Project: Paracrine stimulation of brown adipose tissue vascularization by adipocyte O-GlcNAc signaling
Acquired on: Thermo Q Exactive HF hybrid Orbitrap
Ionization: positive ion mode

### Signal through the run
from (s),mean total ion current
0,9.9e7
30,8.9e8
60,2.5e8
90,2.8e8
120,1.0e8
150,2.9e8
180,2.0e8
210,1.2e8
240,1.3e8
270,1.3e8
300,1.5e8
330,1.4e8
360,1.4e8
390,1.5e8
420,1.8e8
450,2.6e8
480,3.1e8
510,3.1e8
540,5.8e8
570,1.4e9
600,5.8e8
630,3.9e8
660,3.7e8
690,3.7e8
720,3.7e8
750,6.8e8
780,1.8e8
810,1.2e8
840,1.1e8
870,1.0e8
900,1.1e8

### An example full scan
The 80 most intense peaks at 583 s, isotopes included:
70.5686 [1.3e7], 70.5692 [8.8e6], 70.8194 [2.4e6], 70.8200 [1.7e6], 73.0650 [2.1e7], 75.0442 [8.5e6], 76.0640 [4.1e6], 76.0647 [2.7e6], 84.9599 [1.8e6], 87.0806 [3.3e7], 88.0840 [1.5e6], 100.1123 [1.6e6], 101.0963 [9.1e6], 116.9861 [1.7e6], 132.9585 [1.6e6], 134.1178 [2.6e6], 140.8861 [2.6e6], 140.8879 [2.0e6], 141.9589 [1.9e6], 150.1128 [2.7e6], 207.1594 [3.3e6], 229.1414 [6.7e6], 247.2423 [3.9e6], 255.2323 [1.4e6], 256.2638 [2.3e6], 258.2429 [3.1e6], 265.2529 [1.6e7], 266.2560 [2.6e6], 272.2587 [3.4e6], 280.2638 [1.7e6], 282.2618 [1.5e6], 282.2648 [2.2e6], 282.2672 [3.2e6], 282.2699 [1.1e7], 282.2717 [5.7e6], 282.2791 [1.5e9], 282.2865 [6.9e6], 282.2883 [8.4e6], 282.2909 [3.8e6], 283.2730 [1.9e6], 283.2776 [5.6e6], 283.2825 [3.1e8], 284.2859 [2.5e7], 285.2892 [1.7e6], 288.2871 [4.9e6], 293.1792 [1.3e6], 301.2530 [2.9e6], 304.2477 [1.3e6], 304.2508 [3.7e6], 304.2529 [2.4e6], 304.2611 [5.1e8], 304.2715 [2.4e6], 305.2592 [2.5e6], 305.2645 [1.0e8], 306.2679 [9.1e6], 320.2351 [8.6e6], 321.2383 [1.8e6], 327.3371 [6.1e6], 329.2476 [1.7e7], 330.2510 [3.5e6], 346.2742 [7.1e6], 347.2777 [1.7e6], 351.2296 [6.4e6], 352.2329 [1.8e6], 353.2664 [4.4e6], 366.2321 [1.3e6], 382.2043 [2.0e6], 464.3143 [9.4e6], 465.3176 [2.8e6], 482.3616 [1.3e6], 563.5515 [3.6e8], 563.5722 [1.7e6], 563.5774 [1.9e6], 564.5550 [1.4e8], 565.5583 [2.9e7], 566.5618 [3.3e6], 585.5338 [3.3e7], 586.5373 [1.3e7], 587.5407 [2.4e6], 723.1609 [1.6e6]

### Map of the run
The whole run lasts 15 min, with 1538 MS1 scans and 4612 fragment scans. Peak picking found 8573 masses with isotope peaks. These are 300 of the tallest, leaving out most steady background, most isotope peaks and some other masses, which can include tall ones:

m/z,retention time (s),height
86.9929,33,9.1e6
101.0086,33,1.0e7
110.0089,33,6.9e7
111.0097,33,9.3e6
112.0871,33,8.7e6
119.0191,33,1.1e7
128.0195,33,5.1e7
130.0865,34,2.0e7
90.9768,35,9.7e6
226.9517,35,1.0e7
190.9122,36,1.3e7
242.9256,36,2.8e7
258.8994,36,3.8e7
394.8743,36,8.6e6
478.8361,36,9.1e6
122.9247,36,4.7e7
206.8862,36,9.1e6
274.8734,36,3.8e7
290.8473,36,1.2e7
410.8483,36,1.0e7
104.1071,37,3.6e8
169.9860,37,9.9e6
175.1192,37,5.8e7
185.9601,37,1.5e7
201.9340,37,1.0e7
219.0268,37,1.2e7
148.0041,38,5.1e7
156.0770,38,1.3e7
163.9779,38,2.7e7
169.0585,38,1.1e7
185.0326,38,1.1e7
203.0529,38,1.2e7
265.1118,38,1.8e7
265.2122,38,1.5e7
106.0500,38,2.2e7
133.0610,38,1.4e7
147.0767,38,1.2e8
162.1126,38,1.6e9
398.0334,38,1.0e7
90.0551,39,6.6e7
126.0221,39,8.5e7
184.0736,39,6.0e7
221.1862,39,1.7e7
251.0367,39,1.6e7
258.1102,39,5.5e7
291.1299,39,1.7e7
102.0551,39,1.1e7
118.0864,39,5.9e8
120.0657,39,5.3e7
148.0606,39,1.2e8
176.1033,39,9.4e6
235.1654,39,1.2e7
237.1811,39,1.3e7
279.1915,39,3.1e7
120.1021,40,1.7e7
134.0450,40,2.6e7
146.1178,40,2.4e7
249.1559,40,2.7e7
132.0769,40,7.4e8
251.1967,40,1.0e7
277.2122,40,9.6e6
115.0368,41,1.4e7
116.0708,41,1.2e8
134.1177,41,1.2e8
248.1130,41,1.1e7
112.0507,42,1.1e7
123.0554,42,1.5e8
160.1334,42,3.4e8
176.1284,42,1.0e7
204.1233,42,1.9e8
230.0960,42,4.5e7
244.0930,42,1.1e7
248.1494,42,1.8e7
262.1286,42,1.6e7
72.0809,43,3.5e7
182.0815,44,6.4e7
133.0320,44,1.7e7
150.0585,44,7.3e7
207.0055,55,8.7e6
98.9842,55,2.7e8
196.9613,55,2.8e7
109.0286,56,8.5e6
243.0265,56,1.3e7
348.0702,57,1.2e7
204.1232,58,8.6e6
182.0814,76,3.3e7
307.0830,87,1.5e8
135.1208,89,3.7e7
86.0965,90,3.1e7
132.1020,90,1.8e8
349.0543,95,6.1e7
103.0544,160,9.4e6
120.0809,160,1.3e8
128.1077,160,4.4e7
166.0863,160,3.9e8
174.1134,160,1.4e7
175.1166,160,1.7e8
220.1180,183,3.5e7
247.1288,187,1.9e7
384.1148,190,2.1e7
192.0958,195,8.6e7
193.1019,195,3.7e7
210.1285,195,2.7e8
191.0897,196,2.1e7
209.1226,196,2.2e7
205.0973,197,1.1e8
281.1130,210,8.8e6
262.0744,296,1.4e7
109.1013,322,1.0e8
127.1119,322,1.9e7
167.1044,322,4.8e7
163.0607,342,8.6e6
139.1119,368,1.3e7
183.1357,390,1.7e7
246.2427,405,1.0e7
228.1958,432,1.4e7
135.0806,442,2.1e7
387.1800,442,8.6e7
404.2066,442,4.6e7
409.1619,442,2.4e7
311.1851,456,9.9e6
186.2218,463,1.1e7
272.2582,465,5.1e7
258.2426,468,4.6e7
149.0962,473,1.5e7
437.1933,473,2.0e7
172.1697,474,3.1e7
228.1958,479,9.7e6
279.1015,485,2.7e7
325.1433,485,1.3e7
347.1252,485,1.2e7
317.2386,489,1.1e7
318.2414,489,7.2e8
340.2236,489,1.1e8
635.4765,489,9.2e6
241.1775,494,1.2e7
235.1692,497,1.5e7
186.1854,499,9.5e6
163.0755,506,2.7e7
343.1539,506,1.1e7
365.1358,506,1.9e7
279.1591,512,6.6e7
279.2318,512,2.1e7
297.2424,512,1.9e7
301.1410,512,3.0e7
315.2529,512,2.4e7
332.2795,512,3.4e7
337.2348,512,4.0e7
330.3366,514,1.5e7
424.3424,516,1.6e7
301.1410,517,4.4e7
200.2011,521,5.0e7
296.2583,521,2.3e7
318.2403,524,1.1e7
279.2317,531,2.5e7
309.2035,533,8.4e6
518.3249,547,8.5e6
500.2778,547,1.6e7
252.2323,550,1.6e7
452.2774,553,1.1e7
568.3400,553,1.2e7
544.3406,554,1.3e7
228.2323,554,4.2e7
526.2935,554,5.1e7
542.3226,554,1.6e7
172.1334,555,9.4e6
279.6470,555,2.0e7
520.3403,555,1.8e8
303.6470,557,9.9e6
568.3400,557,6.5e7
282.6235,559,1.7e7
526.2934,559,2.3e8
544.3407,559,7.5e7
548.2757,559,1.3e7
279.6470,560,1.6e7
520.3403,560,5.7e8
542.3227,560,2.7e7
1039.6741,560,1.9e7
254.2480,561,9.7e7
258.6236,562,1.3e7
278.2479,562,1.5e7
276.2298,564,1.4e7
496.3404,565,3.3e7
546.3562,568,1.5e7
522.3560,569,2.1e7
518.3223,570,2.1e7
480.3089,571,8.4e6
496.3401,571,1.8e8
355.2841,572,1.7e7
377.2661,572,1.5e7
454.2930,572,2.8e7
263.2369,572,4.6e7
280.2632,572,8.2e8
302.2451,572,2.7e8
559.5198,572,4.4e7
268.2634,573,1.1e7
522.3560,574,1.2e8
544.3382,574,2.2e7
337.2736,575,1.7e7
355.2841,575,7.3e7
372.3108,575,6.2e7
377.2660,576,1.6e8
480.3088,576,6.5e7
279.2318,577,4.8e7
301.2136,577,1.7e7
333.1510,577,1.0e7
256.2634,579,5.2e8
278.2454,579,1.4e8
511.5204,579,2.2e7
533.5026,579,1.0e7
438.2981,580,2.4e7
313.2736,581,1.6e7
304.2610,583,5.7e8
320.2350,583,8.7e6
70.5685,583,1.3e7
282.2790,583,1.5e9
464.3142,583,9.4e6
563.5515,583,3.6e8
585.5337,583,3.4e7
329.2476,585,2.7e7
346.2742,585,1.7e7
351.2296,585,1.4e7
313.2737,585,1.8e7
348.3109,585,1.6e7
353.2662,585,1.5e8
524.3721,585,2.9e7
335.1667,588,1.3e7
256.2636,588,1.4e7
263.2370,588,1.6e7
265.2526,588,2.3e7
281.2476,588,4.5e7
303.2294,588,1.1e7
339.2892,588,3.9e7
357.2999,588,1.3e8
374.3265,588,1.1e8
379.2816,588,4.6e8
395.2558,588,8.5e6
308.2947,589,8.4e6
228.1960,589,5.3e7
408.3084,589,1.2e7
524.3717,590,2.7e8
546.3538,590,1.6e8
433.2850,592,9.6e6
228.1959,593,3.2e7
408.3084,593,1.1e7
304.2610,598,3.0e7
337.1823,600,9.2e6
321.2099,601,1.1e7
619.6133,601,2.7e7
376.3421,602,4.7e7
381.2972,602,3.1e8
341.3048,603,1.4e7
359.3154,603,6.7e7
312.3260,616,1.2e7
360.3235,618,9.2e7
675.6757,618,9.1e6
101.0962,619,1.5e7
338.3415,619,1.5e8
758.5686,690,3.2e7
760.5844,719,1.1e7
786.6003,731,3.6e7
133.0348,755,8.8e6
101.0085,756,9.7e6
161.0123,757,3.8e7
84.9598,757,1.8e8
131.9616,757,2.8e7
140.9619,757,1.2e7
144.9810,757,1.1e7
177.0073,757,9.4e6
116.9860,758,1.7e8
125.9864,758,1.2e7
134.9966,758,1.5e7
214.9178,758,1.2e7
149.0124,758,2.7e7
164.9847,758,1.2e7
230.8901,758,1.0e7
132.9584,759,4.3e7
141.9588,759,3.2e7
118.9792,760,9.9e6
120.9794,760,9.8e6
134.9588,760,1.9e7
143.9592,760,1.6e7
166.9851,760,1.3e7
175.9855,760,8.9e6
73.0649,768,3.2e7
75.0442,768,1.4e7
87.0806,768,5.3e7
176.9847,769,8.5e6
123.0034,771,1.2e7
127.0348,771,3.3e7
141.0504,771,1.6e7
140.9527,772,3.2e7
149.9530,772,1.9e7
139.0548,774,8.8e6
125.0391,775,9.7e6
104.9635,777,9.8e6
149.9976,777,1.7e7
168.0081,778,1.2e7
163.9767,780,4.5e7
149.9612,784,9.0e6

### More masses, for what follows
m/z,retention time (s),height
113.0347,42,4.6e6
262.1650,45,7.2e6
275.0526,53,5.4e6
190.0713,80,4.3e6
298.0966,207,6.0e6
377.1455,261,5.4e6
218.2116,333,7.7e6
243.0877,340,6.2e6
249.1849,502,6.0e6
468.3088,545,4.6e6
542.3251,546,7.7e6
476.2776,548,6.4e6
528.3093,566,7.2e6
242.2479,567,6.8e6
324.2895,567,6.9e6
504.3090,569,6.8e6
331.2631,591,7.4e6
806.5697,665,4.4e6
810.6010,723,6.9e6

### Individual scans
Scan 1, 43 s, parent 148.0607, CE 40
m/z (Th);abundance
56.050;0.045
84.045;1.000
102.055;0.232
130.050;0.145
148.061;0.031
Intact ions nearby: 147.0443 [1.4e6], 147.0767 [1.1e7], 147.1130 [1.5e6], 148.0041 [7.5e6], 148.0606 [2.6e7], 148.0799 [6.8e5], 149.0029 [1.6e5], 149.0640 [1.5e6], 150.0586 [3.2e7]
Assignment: Level 2: glutamic acid | C5H9NO4 | [M+H]+ | NC(CCC(=O)O)C(=O)O.
Peaks: m/z 56.050 C3H6N+; m/z 84.045 C4H6NO+; m/z 102.055 C4H8NO2+; m/z 130.050 C5H8NO3+; m/z 148.061 C5H10NO4+ (precursor)

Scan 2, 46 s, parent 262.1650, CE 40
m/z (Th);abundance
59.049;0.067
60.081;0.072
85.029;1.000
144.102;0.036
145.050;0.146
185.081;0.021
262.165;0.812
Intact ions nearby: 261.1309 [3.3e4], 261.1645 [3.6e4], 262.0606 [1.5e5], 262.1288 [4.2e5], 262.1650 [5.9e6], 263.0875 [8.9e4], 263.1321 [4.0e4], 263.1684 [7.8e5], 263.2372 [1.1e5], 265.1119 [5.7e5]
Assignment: Lipid: CAR 5:0;O (C12H23NO5, [M+H]+).
Peaks: m/z 59.049 C3H7O+; m/z 60.081 C3H10N+; m/z 85.029 C4H5O2+; m/z 145.050 C6H9O4+; m/z 262.165 C12H24NO5+ (precursor)

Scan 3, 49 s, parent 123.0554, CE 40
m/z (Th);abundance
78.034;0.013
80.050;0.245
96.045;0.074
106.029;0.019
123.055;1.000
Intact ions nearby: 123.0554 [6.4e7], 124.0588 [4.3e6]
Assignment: [M+H]+ of C6H6N2O, probably Nicotinamide, NC(=O)c1cccnc1.
Peaks: m/z 78.034 C5H4N+; m/z 80.050 C5H6N+; m/z 96.045 C5H6NO+; m/z 106.029 C6H4NO+; m/z 123.055 C6H7N2O+ (precursor)
Candidates for C6H6N2O [M+H]+, with the chance of each: Nicotinamide, NC(=O)c1cccnc1 90%; other 10%

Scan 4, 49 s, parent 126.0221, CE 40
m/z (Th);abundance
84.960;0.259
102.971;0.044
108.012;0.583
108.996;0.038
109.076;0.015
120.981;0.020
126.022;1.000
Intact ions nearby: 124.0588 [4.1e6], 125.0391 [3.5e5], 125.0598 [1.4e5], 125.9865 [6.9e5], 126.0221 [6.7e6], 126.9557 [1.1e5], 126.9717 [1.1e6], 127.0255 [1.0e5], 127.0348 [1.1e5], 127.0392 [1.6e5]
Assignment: [M+H]+ of C2H7NO3S: Taurine, NCCS(=O)(=O)O. Class: Organic sulfonic acids and derivatives.
Peaks: m/z 108.012 C2H6NO2S+; m/z 108.996 C2H5O3S+; m/z 126.022 C2H8NO3S+ (precursor)
Candidates for C2H7NO3S [M+H]+, with the chance of each: Taurine, NCCS(=O)(=O)O 95%; other 5%

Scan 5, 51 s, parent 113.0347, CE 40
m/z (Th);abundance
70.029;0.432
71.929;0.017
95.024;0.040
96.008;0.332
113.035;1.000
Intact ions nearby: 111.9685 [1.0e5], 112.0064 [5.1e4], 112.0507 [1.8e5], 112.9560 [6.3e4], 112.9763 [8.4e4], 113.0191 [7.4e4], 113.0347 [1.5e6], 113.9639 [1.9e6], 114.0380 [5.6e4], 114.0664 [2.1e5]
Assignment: [M+H]+ of C4H4N2O2, probably Uracil, O=c1cc[nH]c(=O)[nH]1. Class: Diazines.
Peaks: m/z 70.029 C3H4NO+; m/z 95.024 C4H3N2O+; m/z 96.008 C4H2NO2+; m/z 113.035 C4H5N2O2+ (precursor)
Candidates for C4H4N2O2 [M+H]+, with the chance of each: Uracil, O=c1cc[nH]c(=O)[nH]1 79%; other 21%

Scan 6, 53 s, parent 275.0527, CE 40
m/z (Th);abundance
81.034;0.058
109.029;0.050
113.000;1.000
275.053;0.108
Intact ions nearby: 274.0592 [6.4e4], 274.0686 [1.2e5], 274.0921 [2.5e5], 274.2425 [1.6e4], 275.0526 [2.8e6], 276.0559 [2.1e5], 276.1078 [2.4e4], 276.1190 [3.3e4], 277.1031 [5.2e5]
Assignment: [M+H]+ of C7H15O9P; best candidate, uncertain: COP(=O)(O)OC1C(O)C(O)C(O)C(O)C1O.
Peaks: m/z 81.034 C5H5O+; m/z 109.029 C6H5O2+; m/z 113.000 CH6O4P+; m/z 275.053 C7H16O9P+ (precursor)
Candidates for C7H15O9P [M+H]+, with the chance of each: COP(=O)(O)OC1C(O)C(O)C(O)C(O)C1O 66%; other 34%

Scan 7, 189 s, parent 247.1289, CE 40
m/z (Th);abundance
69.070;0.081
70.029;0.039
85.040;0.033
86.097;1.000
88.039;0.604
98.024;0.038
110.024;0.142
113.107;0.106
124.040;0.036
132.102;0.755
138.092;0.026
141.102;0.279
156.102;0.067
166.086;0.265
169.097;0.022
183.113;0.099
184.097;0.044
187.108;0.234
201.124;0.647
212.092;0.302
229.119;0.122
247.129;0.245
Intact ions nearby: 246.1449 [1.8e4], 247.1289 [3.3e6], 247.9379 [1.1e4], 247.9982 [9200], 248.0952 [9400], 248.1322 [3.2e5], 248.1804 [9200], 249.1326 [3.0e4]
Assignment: Neutral formula C10H18N2O5 ([M+H]+); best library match aspartylleucine, SMILES CC(C)CC(NC(=O)C(N)CC(=O)O)C(=O)O. A positional isomer or stereoisomer could give the same spectrum.
Peaks: m/z 69.070 C5H9+; m/z 70.029 C3H4NO+; m/z 85.040 C3H5N2O+; m/z 86.097 C5H12N+; m/z 88.039 C3H6NO2+; m/z 98.024 C4H4NO2+; m/z 110.024 C5H4NO2+; m/z 113.107 C6H13N2+; m/z 124.040 C6H6NO2+; m/z 132.102 C6H14NO2+; m/z 141.102 C7H13N2O+; m/z 156.102 C8H14NO2+; m/z 166.086 C9H12NO2+; m/z 169.097 C8H13N2O2+; m/z 183.113 C9H15N2O2+; m/z 184.097 C9H14NO3+; m/z 187.108 C8H15N2O3+; m/z 201.124 C9H17N2O3+; m/z 212.092 C10H14NO4+; m/z 229.119 C10H17N2O4+; m/z 247.129 C10H19N2O5+ (precursor)

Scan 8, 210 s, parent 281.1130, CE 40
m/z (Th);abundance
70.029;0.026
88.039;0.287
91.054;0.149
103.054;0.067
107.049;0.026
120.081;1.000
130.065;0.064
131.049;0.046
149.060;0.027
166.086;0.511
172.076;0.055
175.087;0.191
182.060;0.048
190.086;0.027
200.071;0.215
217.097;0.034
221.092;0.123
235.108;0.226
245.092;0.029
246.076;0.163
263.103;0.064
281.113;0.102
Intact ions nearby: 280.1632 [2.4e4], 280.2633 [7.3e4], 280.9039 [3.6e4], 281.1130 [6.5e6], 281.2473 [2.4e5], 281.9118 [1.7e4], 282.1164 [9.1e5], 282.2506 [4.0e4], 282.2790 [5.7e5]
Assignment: Neutral formula C13H16N2O5 ([M+H]+); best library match Asp-Phe, SMILES NC(CC(=O)O)C(=O)NC(Cc1ccccc1)C(=O)O. Stereochemistry is not determined.
Peaks: m/z 70.029 C3H4NO+; m/z 88.039 C3H6NO2+; m/z 91.054 C7H7+ benzyl/tropylium; m/z 103.054 C8H7+; m/z 107.049 C7H7O+; m/z 120.081 C8H10N+ phenylalanine immonium; m/z 130.065 C9H8N+; m/z 131.049 C9H7O+; m/z 149.060 C9H9O2+; m/z 166.086 C9H12NO2+; m/z 172.076 C11H10NO+; m/z 175.087 C10H11N2O+; m/z 182.060 C12H8NO+; m/z 190.086 C11H12NO2+; m/z 200.071 C12H10NO2+; m/z 217.097 C12H13N2O2+; m/z 221.092 C11H13N2O3+; m/z 235.108 C12H15N2O3+; m/z 245.092 C13H13N2O3+; m/z 246.076 C13H12NO4+; m/z 263.103 C13H15N2O4+; m/z 281.113 C13H17N2O5+ (precursor)

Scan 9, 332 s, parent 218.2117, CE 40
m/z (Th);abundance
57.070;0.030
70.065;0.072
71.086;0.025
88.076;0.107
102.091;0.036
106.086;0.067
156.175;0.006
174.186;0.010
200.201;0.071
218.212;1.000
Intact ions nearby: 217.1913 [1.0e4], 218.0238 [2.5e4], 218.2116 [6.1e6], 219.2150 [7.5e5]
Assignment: [M+H]+ of C12H27NO2; best candidate, uncertain: 2-[2-hydroxyethyl(octyl)amino]ethanol, CCCCCCCCN(CCO)CCO. Class: Organonitrogen compounds.
Peaks: m/z 57.070 C4H9+; m/z 70.065 C4H8N+; m/z 71.086 C5H11+; m/z 88.076 C4H10NO+; m/z 102.091 C5H12NO+; m/z 106.086 C4H12NO2+; m/z 156.175 C10H22N+; m/z 174.186 C10H24NO+; m/z 200.201 C12H26NO+; m/z 218.212 C12H28NO2+ (precursor)
Candidates, with the chance of each: 2-[2-hydroxyethyl(octyl)amino]ethanol, CCCCCCCCN(CCO)CCO as [M+H]+ 60%; Dodecanoic acid, CCCCCCCCCCCC(=O)O as [M+NH4]+ 7%; other 33%

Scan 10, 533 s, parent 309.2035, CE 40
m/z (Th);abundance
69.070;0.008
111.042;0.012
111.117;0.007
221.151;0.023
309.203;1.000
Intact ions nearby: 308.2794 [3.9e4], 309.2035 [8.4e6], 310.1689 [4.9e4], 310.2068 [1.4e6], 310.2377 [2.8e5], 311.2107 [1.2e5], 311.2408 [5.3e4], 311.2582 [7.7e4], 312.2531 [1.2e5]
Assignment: [M+Na]+ of C16H30O4; best candidate, uncertain: 2,2,4-Trimethyl-1,3-pentadienol diisobutyrate, CC(C)C(=O)OCC(C)(C)C(OC(=O)C(C)C)C(C)C. Class: Carboxylic acids and derivatives.
Peaks: m/z 69.070 C5H9+; m/z 111.042 C4H8NaO2+; m/z 111.117 C8H15+; m/z 221.151 C12H22NaO2+; m/z 309.203 C16H30NaO4+ (precursor)
Candidates for C16H30O4 [M+Na]+, with the chance of each: 2,2,4-Trimethyl-1,3-pentadienol diisobutyrate, CC(C)C(=O)OCC(C)(C)C(OC(=O)C(C)C)C(C)C 60%; (3-butanoyloxy-2,2,4-trimethylpentyl) butanoate, CCCC(=O)OCC(C)(C)C(OC(=O)CCC)C(C)C 6%; 2,4,4-trimethylpentane-1,3-diyl bis(2-methylpropanoate), CC(C)C(=O)OCC(C)C(OC(=O)C(C)C)C(C)(C)C 6%; [2,2,4-trimethyl-3-(2-methylpropanoyloxy)pentyl] butanoate, CCCC(=O)OCC(C)(C)C(OC(=O)C(C)C)C(C)C 3%; other 25%

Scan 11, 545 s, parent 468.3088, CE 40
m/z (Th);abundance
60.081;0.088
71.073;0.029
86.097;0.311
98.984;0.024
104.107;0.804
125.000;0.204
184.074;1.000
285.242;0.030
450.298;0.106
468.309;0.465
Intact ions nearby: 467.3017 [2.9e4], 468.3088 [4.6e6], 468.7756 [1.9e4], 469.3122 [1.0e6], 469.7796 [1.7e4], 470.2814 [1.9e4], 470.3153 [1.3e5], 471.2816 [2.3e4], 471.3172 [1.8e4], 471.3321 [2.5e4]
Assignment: Fragments are those of a lysophosphatidylcholine. Mass fits LPC 14:0, C22H46NO7P, as [M+H]+.
Peaks: m/z 60.081 C3H10N+; m/z 86.097 C5H12N+; m/z 104.107 C5H14NO+; m/z 125.000 C2H6O4P+; m/z 184.074 C5H15NO4P+; m/z 450.298 C22H45NO6P+; m/z 468.309 C22H47NO7P+ (precursor)

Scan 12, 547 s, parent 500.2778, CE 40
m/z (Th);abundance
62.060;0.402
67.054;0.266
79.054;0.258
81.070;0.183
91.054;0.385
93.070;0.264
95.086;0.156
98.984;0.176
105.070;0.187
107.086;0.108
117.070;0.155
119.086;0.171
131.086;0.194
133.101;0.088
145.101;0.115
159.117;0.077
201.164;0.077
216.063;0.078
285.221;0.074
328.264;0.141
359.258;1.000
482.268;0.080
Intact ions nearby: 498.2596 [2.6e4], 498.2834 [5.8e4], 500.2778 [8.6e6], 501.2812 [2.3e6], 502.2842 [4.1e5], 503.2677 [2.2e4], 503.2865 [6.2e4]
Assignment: Fragments are those of a lysophosphatidylethanolamine. Mass fits LPE 20:5, C25H42NO7P, as [M+H]+.
Peaks: m/z 62.060 C2H8NO+; m/z 67.054 C5H7+; m/z 79.054 C6H7+; m/z 81.070 C6H9+; m/z 91.054 C7H7+; m/z 93.070 C7H9+; m/z 95.086 C7H11+; m/z 98.984 H4O4P+; m/z 105.070 C8H9+; m/z 107.086 C8H11+; m/z 117.070 C9H9+; m/z 119.086 C9H11+; m/z 131.086 C10H11+; m/z 133.101 C10H13+; m/z 145.101 C11H13+; m/z 159.117 C12H15+; m/z 201.164 C15H21+; m/z 216.063 C5H15NO6P+; m/z 285.221 C20H29O+; m/z 328.264 C22H34NO+; m/z 359.258 C23H35O3+; m/z 482.268 C25H41NO6P+

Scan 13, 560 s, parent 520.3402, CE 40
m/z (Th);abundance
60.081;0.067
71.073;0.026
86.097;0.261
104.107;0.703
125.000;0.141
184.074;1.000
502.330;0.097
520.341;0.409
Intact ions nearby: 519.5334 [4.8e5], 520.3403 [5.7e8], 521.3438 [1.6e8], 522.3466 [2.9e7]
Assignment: Fragments are those of a lysophosphatidylcholine. Mass fits LPC 18:2, C26H50NO7P, as [M+H]+.
Peaks: m/z 60.081 C3H10N+; m/z 86.097 C5H12N+; m/z 104.107 C5H14NO+; m/z 125.000 C2H6O4P+; m/z 184.074 C5H15NO4P+; m/z 502.330 C26H49NO6P+; m/z 520.341 C26H51NO7P+ (precursor)

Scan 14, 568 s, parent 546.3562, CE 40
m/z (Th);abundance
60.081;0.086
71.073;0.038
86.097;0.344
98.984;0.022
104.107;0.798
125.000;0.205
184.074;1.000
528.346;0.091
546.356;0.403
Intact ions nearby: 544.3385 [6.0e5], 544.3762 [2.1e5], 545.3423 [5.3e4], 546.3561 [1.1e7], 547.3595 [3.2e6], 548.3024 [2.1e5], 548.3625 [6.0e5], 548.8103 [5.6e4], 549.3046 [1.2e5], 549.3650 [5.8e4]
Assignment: LPC 20:3, C28H52NO7P, [M+H]+; lysophosphatidylcholine by its class-specific fragments. Double-bond position and branching are not determined.
Peaks: m/z 60.081 C3H10N+; m/z 86.097 C5H12N+; m/z 104.107 C5H14NO+; m/z 125.000 C2H6O4P+; m/z 184.074 C5H15NO4P+; m/z 528.346 C28H51NO6P+; m/z 546.356 C28H53NO7P+ (precursor)

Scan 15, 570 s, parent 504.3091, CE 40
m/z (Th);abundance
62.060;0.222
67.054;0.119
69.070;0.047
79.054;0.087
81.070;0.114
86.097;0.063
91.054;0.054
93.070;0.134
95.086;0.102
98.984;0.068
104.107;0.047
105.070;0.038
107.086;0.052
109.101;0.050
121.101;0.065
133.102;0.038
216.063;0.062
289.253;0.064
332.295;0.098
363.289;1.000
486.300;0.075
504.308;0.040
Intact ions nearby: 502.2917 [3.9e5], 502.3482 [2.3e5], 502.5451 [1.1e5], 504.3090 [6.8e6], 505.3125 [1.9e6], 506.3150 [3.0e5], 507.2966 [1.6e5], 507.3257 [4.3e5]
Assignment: Fragments are those of a lysophosphatidylethanolamine. Mass fits LPE 20:3, C25H46NO7P, as [M+H]+.
Peaks: m/z 62.060 C2H8NO+; m/z 67.054 C5H7+; m/z 69.070 C5H9+; m/z 79.054 C6H7+; m/z 81.070 C6H9+; m/z 91.054 C7H7+; m/z 93.070 C7H9+; m/z 95.086 C7H11+; m/z 98.984 H4O4P+; m/z 107.086 C8H11+; m/z 109.101 C8H13+; m/z 121.101 C9H13+; m/z 216.063 C5H15NO6P+; m/z 289.253 C20H33O+; m/z 332.295 C22H38NO+; m/z 363.289 C23H39O3+; m/z 486.300 C25H45NO6P+; m/z 504.308 C25H47NO7P+ (precursor)

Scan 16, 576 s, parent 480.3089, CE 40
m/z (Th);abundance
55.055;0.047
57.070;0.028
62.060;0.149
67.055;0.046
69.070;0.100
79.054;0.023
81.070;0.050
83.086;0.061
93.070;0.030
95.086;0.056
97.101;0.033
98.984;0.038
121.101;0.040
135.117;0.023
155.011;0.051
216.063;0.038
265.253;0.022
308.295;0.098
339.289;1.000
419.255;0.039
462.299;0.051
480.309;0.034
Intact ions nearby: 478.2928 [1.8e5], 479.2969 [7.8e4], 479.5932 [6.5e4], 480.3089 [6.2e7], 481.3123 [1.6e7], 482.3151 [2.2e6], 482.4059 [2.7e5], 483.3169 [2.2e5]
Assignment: Lipid: LPE 18:1 (C23H46NO7P, [M+H]+). The chain is known only by its carbons and double bonds.
Peaks: m/z 55.055 C4H7+; m/z 62.060 C2H8NO+; m/z 67.055 C5H7+; m/z 69.070 C5H9+; m/z 81.070 C6H9+; m/z 83.086 C6H11+; m/z 95.086 C7H11+; m/z 121.101 C9H13+; m/z 155.011 C3H8O5P+; m/z 308.295 C20H38NO+; m/z 339.289 C21H39O3+; m/z 462.299 C23H45NO6P+; m/z 480.309 C23H47NO7P+ (precursor)

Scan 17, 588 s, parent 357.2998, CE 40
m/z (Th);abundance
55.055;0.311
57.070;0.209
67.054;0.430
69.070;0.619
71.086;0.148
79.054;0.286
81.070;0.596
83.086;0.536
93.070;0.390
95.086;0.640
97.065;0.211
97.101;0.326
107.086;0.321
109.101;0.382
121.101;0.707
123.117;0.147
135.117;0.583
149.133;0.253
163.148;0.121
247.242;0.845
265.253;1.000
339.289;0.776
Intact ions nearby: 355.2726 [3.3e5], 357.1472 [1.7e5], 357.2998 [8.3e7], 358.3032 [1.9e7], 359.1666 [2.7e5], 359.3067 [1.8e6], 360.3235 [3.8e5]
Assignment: C21H40O4, seen as [M+H]+: MG 18:1. The chain is known only by its carbons and double bonds.
Peaks: m/z 55.055 C4H7+; m/z 57.070 C4H9+; m/z 67.054 C5H7+; m/z 69.070 C5H9+; m/z 71.086 C5H11+; m/z 79.054 C6H7+; m/z 81.070 C6H9+; m/z 83.086 C6H11+; m/z 93.070 C7H9+; m/z 95.086 C7H11+; m/z 97.065 C6H9O+; m/z 97.101 C7H13+; m/z 107.086 C8H11+; m/z 109.101 C8H13+; m/z 121.101 C9H13+; m/z 123.117 C9H15+; m/z 135.117 C10H15+; m/z 149.133 C11H17+; m/z 163.148 C12H19+; m/z 247.242 C18H31+; m/z 265.253 C18H33O+; m/z 339.289 C21H39O3+

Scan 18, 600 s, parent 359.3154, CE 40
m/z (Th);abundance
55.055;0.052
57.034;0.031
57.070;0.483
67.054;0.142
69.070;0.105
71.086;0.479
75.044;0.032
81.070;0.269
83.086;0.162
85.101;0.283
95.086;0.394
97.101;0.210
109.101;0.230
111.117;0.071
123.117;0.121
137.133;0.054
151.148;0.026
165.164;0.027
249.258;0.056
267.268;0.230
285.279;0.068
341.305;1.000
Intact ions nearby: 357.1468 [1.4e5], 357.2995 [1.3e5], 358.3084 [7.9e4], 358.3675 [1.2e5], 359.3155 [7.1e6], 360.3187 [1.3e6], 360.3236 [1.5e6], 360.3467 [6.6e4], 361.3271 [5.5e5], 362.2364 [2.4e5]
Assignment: [M+H]+ of MG 18:0, C21H42O4; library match, given at the level the spectrum supports. Class: monoacylglycerol.
Peaks: m/z 55.055 C4H7+; m/z 57.034 C3H5O+; m/z 57.070 C4H9+; m/z 67.054 C5H7+; m/z 69.070 C5H9+; m/z 71.086 C5H11+; m/z 75.044 C3H7O2+; m/z 81.070 C6H9+; m/z 83.086 C6H11+; m/z 85.101 C6H13+; m/z 95.086 C7H11+; m/z 97.101 C7H13+; m/z 109.101 C8H13+; m/z 111.117 C8H15+; m/z 123.117 C9H15+; m/z 137.133 C10H17+; m/z 151.148 C11H19+; m/z 165.164 C12H21+; m/z 249.258 C18H33+; m/z 267.268 C18H35O+; m/z 285.279 C18H37O2+; m/z 341.305 C21H41O3+

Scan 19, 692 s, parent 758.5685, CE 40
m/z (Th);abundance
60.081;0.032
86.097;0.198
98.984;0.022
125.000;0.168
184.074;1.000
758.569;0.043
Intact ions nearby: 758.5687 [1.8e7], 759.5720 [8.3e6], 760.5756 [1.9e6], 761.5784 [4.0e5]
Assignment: Level 3: PC 34:2 | C42H80NO8P | [M+H]+. Only the total of carbons and double bonds is known.
Peaks: m/z 86.097 C5H12N+; m/z 125.000 C2H6O4P+; m/z 184.074 C5H15NO4P+; m/z 758.569 C42H81NO8P+ (precursor)

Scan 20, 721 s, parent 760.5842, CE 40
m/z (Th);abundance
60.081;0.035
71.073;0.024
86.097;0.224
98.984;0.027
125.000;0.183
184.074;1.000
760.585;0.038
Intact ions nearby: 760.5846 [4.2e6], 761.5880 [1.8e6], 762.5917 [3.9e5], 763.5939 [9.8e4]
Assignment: Fragments are those of a phosphatidylcholine. Mass fits PC 34:1, C42H82NO8P, as [M+H]+.
Peaks: m/z 86.097 C5H12N+; m/z 125.000 C2H6O4P+; m/z 184.074 C5H15NO4P+; m/z 760.585 C42H83NO8P+ (precursor)

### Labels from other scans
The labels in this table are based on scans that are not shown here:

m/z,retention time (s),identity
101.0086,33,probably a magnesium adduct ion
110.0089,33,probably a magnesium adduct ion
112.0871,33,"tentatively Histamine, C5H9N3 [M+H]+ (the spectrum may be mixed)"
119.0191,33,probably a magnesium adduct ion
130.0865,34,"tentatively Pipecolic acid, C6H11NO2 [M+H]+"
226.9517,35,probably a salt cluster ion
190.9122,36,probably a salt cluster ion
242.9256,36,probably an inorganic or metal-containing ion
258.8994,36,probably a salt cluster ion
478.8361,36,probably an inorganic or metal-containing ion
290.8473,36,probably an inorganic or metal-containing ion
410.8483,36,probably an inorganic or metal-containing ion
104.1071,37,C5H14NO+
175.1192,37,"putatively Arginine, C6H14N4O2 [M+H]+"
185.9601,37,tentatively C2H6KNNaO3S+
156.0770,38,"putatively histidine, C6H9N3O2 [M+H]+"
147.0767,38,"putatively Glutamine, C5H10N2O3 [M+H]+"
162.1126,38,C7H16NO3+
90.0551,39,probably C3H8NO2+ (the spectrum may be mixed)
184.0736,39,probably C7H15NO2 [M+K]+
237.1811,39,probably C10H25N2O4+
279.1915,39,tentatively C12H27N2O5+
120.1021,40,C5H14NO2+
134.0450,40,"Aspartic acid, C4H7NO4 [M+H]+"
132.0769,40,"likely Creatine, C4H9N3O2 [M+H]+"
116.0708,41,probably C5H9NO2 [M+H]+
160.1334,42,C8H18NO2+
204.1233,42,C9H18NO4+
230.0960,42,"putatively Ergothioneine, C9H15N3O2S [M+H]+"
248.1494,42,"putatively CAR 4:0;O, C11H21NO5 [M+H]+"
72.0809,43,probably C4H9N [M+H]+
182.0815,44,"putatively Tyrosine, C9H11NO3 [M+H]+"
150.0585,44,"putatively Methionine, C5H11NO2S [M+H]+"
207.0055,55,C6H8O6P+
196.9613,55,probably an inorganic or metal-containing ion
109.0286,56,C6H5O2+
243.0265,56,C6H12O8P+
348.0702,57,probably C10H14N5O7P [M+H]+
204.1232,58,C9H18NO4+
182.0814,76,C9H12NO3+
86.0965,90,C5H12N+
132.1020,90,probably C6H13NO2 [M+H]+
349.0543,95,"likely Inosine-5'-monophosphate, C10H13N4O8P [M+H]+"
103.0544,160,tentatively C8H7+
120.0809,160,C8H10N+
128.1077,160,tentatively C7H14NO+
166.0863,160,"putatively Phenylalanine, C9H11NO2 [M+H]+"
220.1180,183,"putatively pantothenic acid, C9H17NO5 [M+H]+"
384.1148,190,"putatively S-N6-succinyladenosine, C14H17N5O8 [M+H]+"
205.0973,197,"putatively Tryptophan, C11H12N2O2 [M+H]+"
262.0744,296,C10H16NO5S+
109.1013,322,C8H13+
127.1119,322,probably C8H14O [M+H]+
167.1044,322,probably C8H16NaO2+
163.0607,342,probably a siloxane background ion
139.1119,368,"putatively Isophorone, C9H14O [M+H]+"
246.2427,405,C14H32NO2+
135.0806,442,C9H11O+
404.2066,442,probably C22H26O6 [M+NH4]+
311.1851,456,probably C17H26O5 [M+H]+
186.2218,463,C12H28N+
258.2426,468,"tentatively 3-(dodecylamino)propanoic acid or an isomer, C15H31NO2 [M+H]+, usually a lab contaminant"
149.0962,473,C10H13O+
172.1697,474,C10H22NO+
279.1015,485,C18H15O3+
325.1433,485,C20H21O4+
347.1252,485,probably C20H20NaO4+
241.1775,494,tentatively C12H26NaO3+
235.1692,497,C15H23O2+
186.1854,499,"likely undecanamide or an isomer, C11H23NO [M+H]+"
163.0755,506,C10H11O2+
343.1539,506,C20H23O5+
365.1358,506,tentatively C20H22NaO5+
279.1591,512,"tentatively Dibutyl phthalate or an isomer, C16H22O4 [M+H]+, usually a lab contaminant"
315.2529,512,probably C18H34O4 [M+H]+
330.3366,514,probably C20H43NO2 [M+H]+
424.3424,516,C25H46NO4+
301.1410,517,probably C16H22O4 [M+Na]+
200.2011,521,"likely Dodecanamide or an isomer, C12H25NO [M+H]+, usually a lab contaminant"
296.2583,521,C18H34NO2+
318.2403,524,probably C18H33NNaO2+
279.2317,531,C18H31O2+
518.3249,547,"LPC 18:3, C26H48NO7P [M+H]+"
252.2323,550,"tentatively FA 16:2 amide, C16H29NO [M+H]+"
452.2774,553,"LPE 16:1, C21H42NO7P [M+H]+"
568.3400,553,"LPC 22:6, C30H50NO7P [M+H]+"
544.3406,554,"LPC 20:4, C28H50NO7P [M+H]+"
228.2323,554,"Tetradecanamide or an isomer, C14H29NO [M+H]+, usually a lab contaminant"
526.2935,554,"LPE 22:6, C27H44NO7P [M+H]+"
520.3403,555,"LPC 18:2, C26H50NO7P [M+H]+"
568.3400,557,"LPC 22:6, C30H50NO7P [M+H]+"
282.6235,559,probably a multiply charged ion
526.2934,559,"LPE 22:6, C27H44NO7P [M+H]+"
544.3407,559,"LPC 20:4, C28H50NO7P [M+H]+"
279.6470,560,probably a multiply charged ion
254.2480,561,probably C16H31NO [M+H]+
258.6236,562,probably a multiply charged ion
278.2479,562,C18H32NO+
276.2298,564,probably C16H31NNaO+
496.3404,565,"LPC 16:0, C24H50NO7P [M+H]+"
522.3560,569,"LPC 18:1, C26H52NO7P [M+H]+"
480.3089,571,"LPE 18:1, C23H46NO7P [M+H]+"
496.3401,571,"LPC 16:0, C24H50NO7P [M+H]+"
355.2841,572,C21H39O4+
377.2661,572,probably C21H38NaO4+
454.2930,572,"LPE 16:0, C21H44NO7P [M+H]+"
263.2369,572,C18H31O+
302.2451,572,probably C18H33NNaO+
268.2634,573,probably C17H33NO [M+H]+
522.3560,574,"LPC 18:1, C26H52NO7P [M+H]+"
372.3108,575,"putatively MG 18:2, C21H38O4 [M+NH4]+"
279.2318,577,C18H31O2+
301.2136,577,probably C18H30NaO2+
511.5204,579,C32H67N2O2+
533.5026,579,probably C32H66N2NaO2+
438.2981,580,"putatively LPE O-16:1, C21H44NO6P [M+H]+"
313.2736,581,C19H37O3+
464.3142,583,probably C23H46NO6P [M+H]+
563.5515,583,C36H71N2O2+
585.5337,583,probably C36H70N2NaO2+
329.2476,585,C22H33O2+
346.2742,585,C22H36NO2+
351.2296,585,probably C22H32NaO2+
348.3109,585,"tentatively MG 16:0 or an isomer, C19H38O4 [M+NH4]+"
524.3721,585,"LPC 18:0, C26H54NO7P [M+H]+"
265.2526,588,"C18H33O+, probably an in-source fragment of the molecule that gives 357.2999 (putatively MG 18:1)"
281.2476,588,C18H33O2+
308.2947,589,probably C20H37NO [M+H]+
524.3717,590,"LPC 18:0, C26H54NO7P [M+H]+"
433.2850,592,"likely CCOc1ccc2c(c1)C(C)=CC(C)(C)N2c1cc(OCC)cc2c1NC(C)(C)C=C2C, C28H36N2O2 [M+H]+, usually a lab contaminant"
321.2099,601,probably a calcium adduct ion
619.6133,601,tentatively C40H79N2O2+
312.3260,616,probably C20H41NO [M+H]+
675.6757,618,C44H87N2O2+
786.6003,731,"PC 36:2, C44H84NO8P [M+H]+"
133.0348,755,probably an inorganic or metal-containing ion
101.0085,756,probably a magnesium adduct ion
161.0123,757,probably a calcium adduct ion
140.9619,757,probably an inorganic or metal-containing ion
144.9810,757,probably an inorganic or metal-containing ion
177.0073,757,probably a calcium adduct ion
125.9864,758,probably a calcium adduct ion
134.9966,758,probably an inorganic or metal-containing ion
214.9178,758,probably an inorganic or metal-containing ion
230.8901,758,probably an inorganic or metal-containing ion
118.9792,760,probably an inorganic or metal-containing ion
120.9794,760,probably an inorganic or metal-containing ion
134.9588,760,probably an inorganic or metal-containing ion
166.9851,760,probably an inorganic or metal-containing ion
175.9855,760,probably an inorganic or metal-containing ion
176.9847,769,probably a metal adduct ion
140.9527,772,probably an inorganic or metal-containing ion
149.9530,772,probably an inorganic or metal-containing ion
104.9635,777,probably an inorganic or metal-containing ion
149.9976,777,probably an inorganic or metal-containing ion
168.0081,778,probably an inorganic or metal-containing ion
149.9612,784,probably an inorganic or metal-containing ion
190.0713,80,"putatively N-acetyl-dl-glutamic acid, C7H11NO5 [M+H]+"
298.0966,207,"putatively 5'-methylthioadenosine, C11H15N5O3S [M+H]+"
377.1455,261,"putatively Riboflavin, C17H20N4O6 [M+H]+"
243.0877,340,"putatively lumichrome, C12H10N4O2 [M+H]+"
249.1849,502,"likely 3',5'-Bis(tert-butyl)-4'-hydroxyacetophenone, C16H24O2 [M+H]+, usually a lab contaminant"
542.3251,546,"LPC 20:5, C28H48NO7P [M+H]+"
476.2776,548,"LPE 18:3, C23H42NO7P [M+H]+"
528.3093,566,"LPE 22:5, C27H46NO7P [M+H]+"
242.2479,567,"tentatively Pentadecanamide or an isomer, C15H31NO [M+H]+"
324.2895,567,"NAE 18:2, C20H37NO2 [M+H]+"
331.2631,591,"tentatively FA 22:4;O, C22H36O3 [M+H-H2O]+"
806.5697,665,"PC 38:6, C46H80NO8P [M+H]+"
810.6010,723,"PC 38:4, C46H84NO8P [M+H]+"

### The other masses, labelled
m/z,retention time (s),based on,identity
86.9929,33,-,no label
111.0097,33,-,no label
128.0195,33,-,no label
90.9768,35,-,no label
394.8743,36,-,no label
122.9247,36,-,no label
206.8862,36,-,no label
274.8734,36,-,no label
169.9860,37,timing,probably [M+2Na-H]+ of the molecule that gives 126.0221 (Taurine)
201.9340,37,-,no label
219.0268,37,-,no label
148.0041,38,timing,probably [M+Na]+ of the molecule that gives 126.0221 (Taurine)
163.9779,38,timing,probably [M+K]+ of the molecule that gives 126.0221 (Taurine)
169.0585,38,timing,probably [M+Na]+ of the molecule that gives 147.0767 (putatively Glutamine)
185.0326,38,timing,probably [M+K]+ of the molecule that gives 147.0767 (putatively Glutamine)
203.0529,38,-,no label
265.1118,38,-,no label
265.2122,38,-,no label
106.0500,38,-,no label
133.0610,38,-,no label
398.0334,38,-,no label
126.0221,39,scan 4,"Taurine, C2H7NO3S [M+H]+"
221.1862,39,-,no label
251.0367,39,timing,probably [2M+H]+ of the molecule that gives 126.0221 (Taurine)
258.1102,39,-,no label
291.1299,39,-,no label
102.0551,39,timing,probably an in-source fragment of the molecule that gives 148.0606 (putatively glutamic acid)
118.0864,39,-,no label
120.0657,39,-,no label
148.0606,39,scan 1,"putatively glutamic acid, C5H9NO4 [M+H]+"
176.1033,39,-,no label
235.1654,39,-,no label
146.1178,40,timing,probably [M+H]+ of the molecule that gives 184.0736 (C7H15NO2)
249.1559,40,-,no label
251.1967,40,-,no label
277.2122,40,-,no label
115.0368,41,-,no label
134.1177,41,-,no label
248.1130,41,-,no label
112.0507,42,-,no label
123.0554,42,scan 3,"likely Nicotinamide, C6H6N2O [M+H]+"
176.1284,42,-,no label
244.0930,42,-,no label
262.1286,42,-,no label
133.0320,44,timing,probably [M+H-NH3]+ of the molecule that gives 150.0585 (putatively Methionine)
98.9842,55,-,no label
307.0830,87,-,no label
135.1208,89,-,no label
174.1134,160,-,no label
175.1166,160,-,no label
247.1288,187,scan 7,"putatively aspartylleucine or an isomer, C10H18N2O5 [M+H]+"
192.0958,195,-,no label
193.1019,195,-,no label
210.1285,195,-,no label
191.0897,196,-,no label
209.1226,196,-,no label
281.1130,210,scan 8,"putatively Asp-Phe, C13H16N2O5 [M+H]+"
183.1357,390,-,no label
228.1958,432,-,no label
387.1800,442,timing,probably [M+H]+ of the molecule that gives 404.2066 (C22H26O6)
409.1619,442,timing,probably [M+Na]+ of the molecule that gives 404.2066 (C22H26O6)
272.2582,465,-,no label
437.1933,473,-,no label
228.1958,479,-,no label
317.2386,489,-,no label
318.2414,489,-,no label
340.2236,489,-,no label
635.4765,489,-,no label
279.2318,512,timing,probably [M+H-2H2O]+ of the molecule that gives 315.2529 (C18H34O4)
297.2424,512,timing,probably [M+H-H2O]+ of the molecule that gives 315.2529 (C18H34O4)
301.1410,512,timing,"probably [M+Na]+ of the molecule that gives 279.1591 (tentatively Dibutyl phthalate or an isomer), usually a lab contaminant"
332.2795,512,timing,probably [M+NH4]+ of the molecule that gives 315.2529 (C18H34O4)
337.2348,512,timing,probably [M+Na]+ of the molecule that gives 315.2529 (C18H34O4)
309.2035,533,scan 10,"tentatively 2,2,4-Trimethyl-1,3-pentadienol diisobutyrate, C16H30O4 [M+Na]+, usually a lab contaminant"
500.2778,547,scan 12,"LPE 20:5, C25H42NO7P [M+H]+"
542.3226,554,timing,probably [M+Na]+ of the molecule that gives 520.3403 (LPC 18:2)
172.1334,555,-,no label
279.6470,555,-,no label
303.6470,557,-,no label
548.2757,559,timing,probably [M+Na]+ of the molecule that gives 526.2934 (LPE 22:6)
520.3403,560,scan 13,"LPC 18:2, C26H50NO7P [M+H]+"
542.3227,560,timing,probably [M+Na]+ of the molecule that gives 520.3403 (LPC 18:2)
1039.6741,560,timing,probably [2M+H]+ of the molecule that gives 520.3403 (LPC 18:2)
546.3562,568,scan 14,"LPC 20:3, C28H52NO7P [M+H]+"
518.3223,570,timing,probably [M+Na]+ of the molecule that gives 496.3401 (LPC 16:0)
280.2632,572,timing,probably [M+H]+ of the molecule that gives 302.2451 (C18H33NO)
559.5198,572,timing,probably [2M+H]+ of the molecule that gives 302.2451 (C18H33NO)
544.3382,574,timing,probably [M+Na]+ of the molecule that gives 522.3560 (LPC 18:1)
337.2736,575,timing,probably [M+H-H2O]+ of the molecule that gives 372.3108 (putatively MG 18:2)
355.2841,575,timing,probably [M+H]+ of the molecule that gives 372.3108 (putatively MG 18:2)
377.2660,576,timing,probably [M+Na]+ of the molecule that gives 372.3108 (putatively MG 18:2)
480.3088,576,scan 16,"LPE 18:1, C23H46NO7P [M+H]+"
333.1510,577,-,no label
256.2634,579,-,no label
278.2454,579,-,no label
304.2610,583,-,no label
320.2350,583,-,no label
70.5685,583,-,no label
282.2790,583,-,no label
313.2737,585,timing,probably [M+H-H2O]+ of the molecule that gives 348.3109 (tentatively MG 16:0 or an isomer)
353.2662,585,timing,probably [M+Na]+ of the molecule that gives 348.3109 (tentatively MG 16:0 or an isomer)
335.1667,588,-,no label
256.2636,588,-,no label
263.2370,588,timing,probably [M+H-H2O]+ of the molecule that gives 281.2476 (C18H32O2)
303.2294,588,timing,probably [M+Na]+ of the molecule that gives 281.2476 (C18H32O2)
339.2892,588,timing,probably [M+H-H2O]+ of the molecule that gives 357.2999 (putatively MG 18:1)
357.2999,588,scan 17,"putatively MG 18:1, C21H40O4 [M+H]+"
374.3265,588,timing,probably [M+NH4]+ of the molecule that gives 357.2999 (putatively MG 18:1)
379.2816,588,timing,probably [M+Na]+ of the molecule that gives 357.2999 (putatively MG 18:1)
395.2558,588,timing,probably [M+K]+ of the molecule that gives 357.2999 (putatively MG 18:1)
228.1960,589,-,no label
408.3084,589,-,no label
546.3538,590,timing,probably [M+Na]+ of the molecule that gives 524.3717 (LPC 18:0)
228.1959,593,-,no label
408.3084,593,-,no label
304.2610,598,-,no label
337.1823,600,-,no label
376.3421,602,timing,probably [M+NH4]+ of the molecule that gives 359.3154 (putatively MG 18:0)
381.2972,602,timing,probably [M+Na]+ of the molecule that gives 359.3154 (putatively MG 18:0)
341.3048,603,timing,probably [M+H-H2O]+ of the molecule that gives 359.3154 (putatively MG 18:0)
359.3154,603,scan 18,"putatively MG 18:0, C21H42O4 [M+H]+"
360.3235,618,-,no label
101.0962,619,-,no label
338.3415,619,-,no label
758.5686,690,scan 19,"PC 34:2, C42H80NO8P [M+H]+"
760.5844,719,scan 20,"PC 34:1, C42H82NO8P [M+H]+"
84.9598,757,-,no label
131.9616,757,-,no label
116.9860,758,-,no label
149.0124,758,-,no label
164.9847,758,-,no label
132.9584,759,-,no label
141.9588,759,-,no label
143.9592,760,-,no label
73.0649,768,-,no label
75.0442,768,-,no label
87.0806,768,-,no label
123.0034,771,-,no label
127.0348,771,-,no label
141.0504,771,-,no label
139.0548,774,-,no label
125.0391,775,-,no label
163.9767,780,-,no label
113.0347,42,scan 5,"likely Uracil, C4H4N2O2 [M+H]+"
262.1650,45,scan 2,"CAR 5:0;O, C12H23NO5 [M+H]+"
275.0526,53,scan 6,"tentatively COP(=O)(O)OC1C(O)C(O)C(O)C(O)C1O, C7H15O9P [M+H]+"
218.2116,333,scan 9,"tentatively 2-[2-hydroxyethyl(octyl)amino]ethanol, C12H27NO2 [M+H]+, usually a lab contaminant"
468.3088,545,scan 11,"LPC 14:0, C22H46NO7P [M+H]+"
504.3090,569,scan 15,"LPE 20:3, C25H46NO7P [M+H]+"

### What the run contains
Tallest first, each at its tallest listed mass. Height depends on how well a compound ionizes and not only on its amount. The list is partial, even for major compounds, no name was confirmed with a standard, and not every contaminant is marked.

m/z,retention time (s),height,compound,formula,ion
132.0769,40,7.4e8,likely Creatine,C4H9N3O2,[M+H]+
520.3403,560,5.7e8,LPC 18:2,C26H50NO7P,[M+H]+
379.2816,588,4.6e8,putatively MG 18:1,C21H40O4,probably [M+Na]+
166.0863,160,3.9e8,putatively Phenylalanine,C9H11NO2,[M+H]+
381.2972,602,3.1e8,putatively MG 18:0,C21H42O4,probably [M+Na]+
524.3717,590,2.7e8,LPC 18:0,C26H54NO7P,[M+H]+
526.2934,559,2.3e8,LPE 22:6,C27H44NO7P,[M+H]+
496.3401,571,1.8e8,LPC 16:0,C24H50NO7P,[M+H]+
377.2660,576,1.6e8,putatively MG 18:2,C21H38O4,probably [M+Na]+
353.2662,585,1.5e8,tentatively MG 16:0 or an isomer,C19H38O4,probably [M+Na]+
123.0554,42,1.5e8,likely Nicotinamide,C6H6N2O,[M+H]+
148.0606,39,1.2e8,putatively glutamic acid,C5H9NO4,[M+H]+
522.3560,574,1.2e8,LPC 18:1,C26H52NO7P,[M+H]+
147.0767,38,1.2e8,putatively Glutamine,C5H10N2O3,[M+H]+
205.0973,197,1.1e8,putatively Tryptophan,C11H12N2O2,[M+H]+
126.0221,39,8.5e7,Taurine,C2H7NO3S,[M+H]+
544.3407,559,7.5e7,LPC 20:4,C28H50NO7P,[M+H]+
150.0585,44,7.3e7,putatively Methionine,C5H11NO2S,[M+H]+
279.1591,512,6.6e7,"tentatively Dibutyl phthalate or an isomer, usually a lab contaminant",C16H22O4,[M+H]+
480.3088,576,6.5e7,LPE 18:1,C23H46NO7P,[M+H]+
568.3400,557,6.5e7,LPC 22:6,C30H50NO7P,[M+H]+
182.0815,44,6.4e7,putatively Tyrosine,C9H11NO3,[M+H]+
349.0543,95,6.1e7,likely Inosine-5'-monophosphate,C10H13N4O8P,[M+H]+
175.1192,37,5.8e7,putatively Arginine,C6H14N4O2,[M+H]+
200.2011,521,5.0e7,"likely Dodecanamide or an isomer, usually a lab contaminant",C12H25NO,[M+H]+
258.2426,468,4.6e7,"tentatively 3-(dodecylamino)propanoic acid or an isomer, usually a lab contaminant",C15H31NO2,[M+H]+
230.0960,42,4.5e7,putatively Ergothioneine,C9H15N3O2S,[M+H]+
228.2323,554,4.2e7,"Tetradecanamide or an isomer, usually a lab contaminant",C14H29NO,[M+H]+
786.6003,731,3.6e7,PC 36:2,C44H84NO8P,[M+H]+
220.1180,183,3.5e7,putatively pantothenic acid,C9H17NO5,[M+H]+
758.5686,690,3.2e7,PC 34:2,C42H80NO8P,[M+H]+
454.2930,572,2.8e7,LPE 16:0,C21H44NO7P,[M+H]+
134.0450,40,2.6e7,Aspartic acid,C4H7NO4,[M+H]+
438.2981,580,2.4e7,putatively LPE O-16:1,C21H44NO6P,[M+H]+
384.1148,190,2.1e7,putatively S-N6-succinyladenosine,C14H17N5O8,[M+H]+
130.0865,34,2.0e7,tentatively Pipecolic acid,C6H11NO2,[M+H]+
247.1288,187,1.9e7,putatively aspartylleucine or an isomer,C10H18N2O5,[M+H]+
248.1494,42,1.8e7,putatively CAR 4:0;O,C11H21NO5,[M+H]+
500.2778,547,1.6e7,LPE 20:5,C25H42NO7P,[M+H]+
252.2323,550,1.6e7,tentatively FA 16:2 amide,C16H29NO,[M+H]+
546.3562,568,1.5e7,LPC 20:3,C28H52NO7P,[M+H]+
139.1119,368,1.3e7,putatively Isophorone,C9H14O,[M+H]+
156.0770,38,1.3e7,putatively histidine,C6H9N3O2,[M+H]+
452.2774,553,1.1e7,LPE 16:1,C21H42NO7P,[M+H]+
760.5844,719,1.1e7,PC 34:1,C42H82NO8P,[M+H]+
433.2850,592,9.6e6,"likely CCOc1ccc2c(c1)C(C)=CC(C)(C)N2c1cc(OCC)cc2c1NC(C)(C)C=C2C, usually a lab contaminant",C28H36N2O2,[M+H]+
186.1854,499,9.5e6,likely undecanamide or an isomer,C11H23NO,[M+H]+
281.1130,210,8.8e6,putatively Asp-Phe,C13H16N2O5,[M+H]+
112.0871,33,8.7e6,tentatively Histamine (the spectrum may be mixed),C5H9N3,[M+H]+
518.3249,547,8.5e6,LPC 18:3,C26H48NO7P,[M+H]+
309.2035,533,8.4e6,"tentatively 2,2,4-Trimethyl-1,3-pentadienol diisobutyrate, usually a lab contaminant",C16H30O4,[M+Na]+
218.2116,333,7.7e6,"tentatively 2-[2-hydroxyethyl(octyl)amino]ethanol, usually a lab contaminant",C12H27NO2,[M+H]+
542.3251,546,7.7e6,LPC 20:5,C28H48NO7P,[M+H]+
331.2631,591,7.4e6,tentatively FA 22:4;O,C22H36O3,[M+H-H2O]+
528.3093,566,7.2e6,LPE 22:5,C27H46NO7P,[M+H]+
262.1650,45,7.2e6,CAR 5:0;O,C12H23NO5,[M+H]+
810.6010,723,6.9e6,PC 38:4,C46H84NO8P,[M+H]+
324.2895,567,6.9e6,NAE 18:2,C20H37NO2,[M+H]+
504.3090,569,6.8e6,LPE 20:3,C25H46NO7P,[M+H]+
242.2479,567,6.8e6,tentatively Pentadecanamide or an isomer,C15H31NO,[M+H]+
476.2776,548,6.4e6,LPE 18:3,C23H42NO7P,[M+H]+
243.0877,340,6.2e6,putatively lumichrome,C12H10N4O2,[M+H]+
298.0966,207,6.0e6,putatively 5'-methylthioadenosine,C11H15N5O3S,[M+H]+
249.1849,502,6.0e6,"likely 3',5'-Bis(tert-butyl)-4'-hydroxyacetophenone, usually a lab contaminant",C16H24O2,[M+H]+
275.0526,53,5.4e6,tentatively COP(=O)(O)OC1C(O)C(O)C(O)C(O)C1O,C7H15O9P,[M+H]+
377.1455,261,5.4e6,putatively Riboflavin,C17H20N4O6,[M+H]+
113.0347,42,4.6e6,likely Uracil,C4H4N2O2,[M+H]+
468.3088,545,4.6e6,LPC 14:0,C22H46NO7P,[M+H]+
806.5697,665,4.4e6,PC 38:6,C46H80NO8P,[M+H]+
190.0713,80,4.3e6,putatively N-acetyl-dl-glutamic acid,C7H11NO5,[M+H]+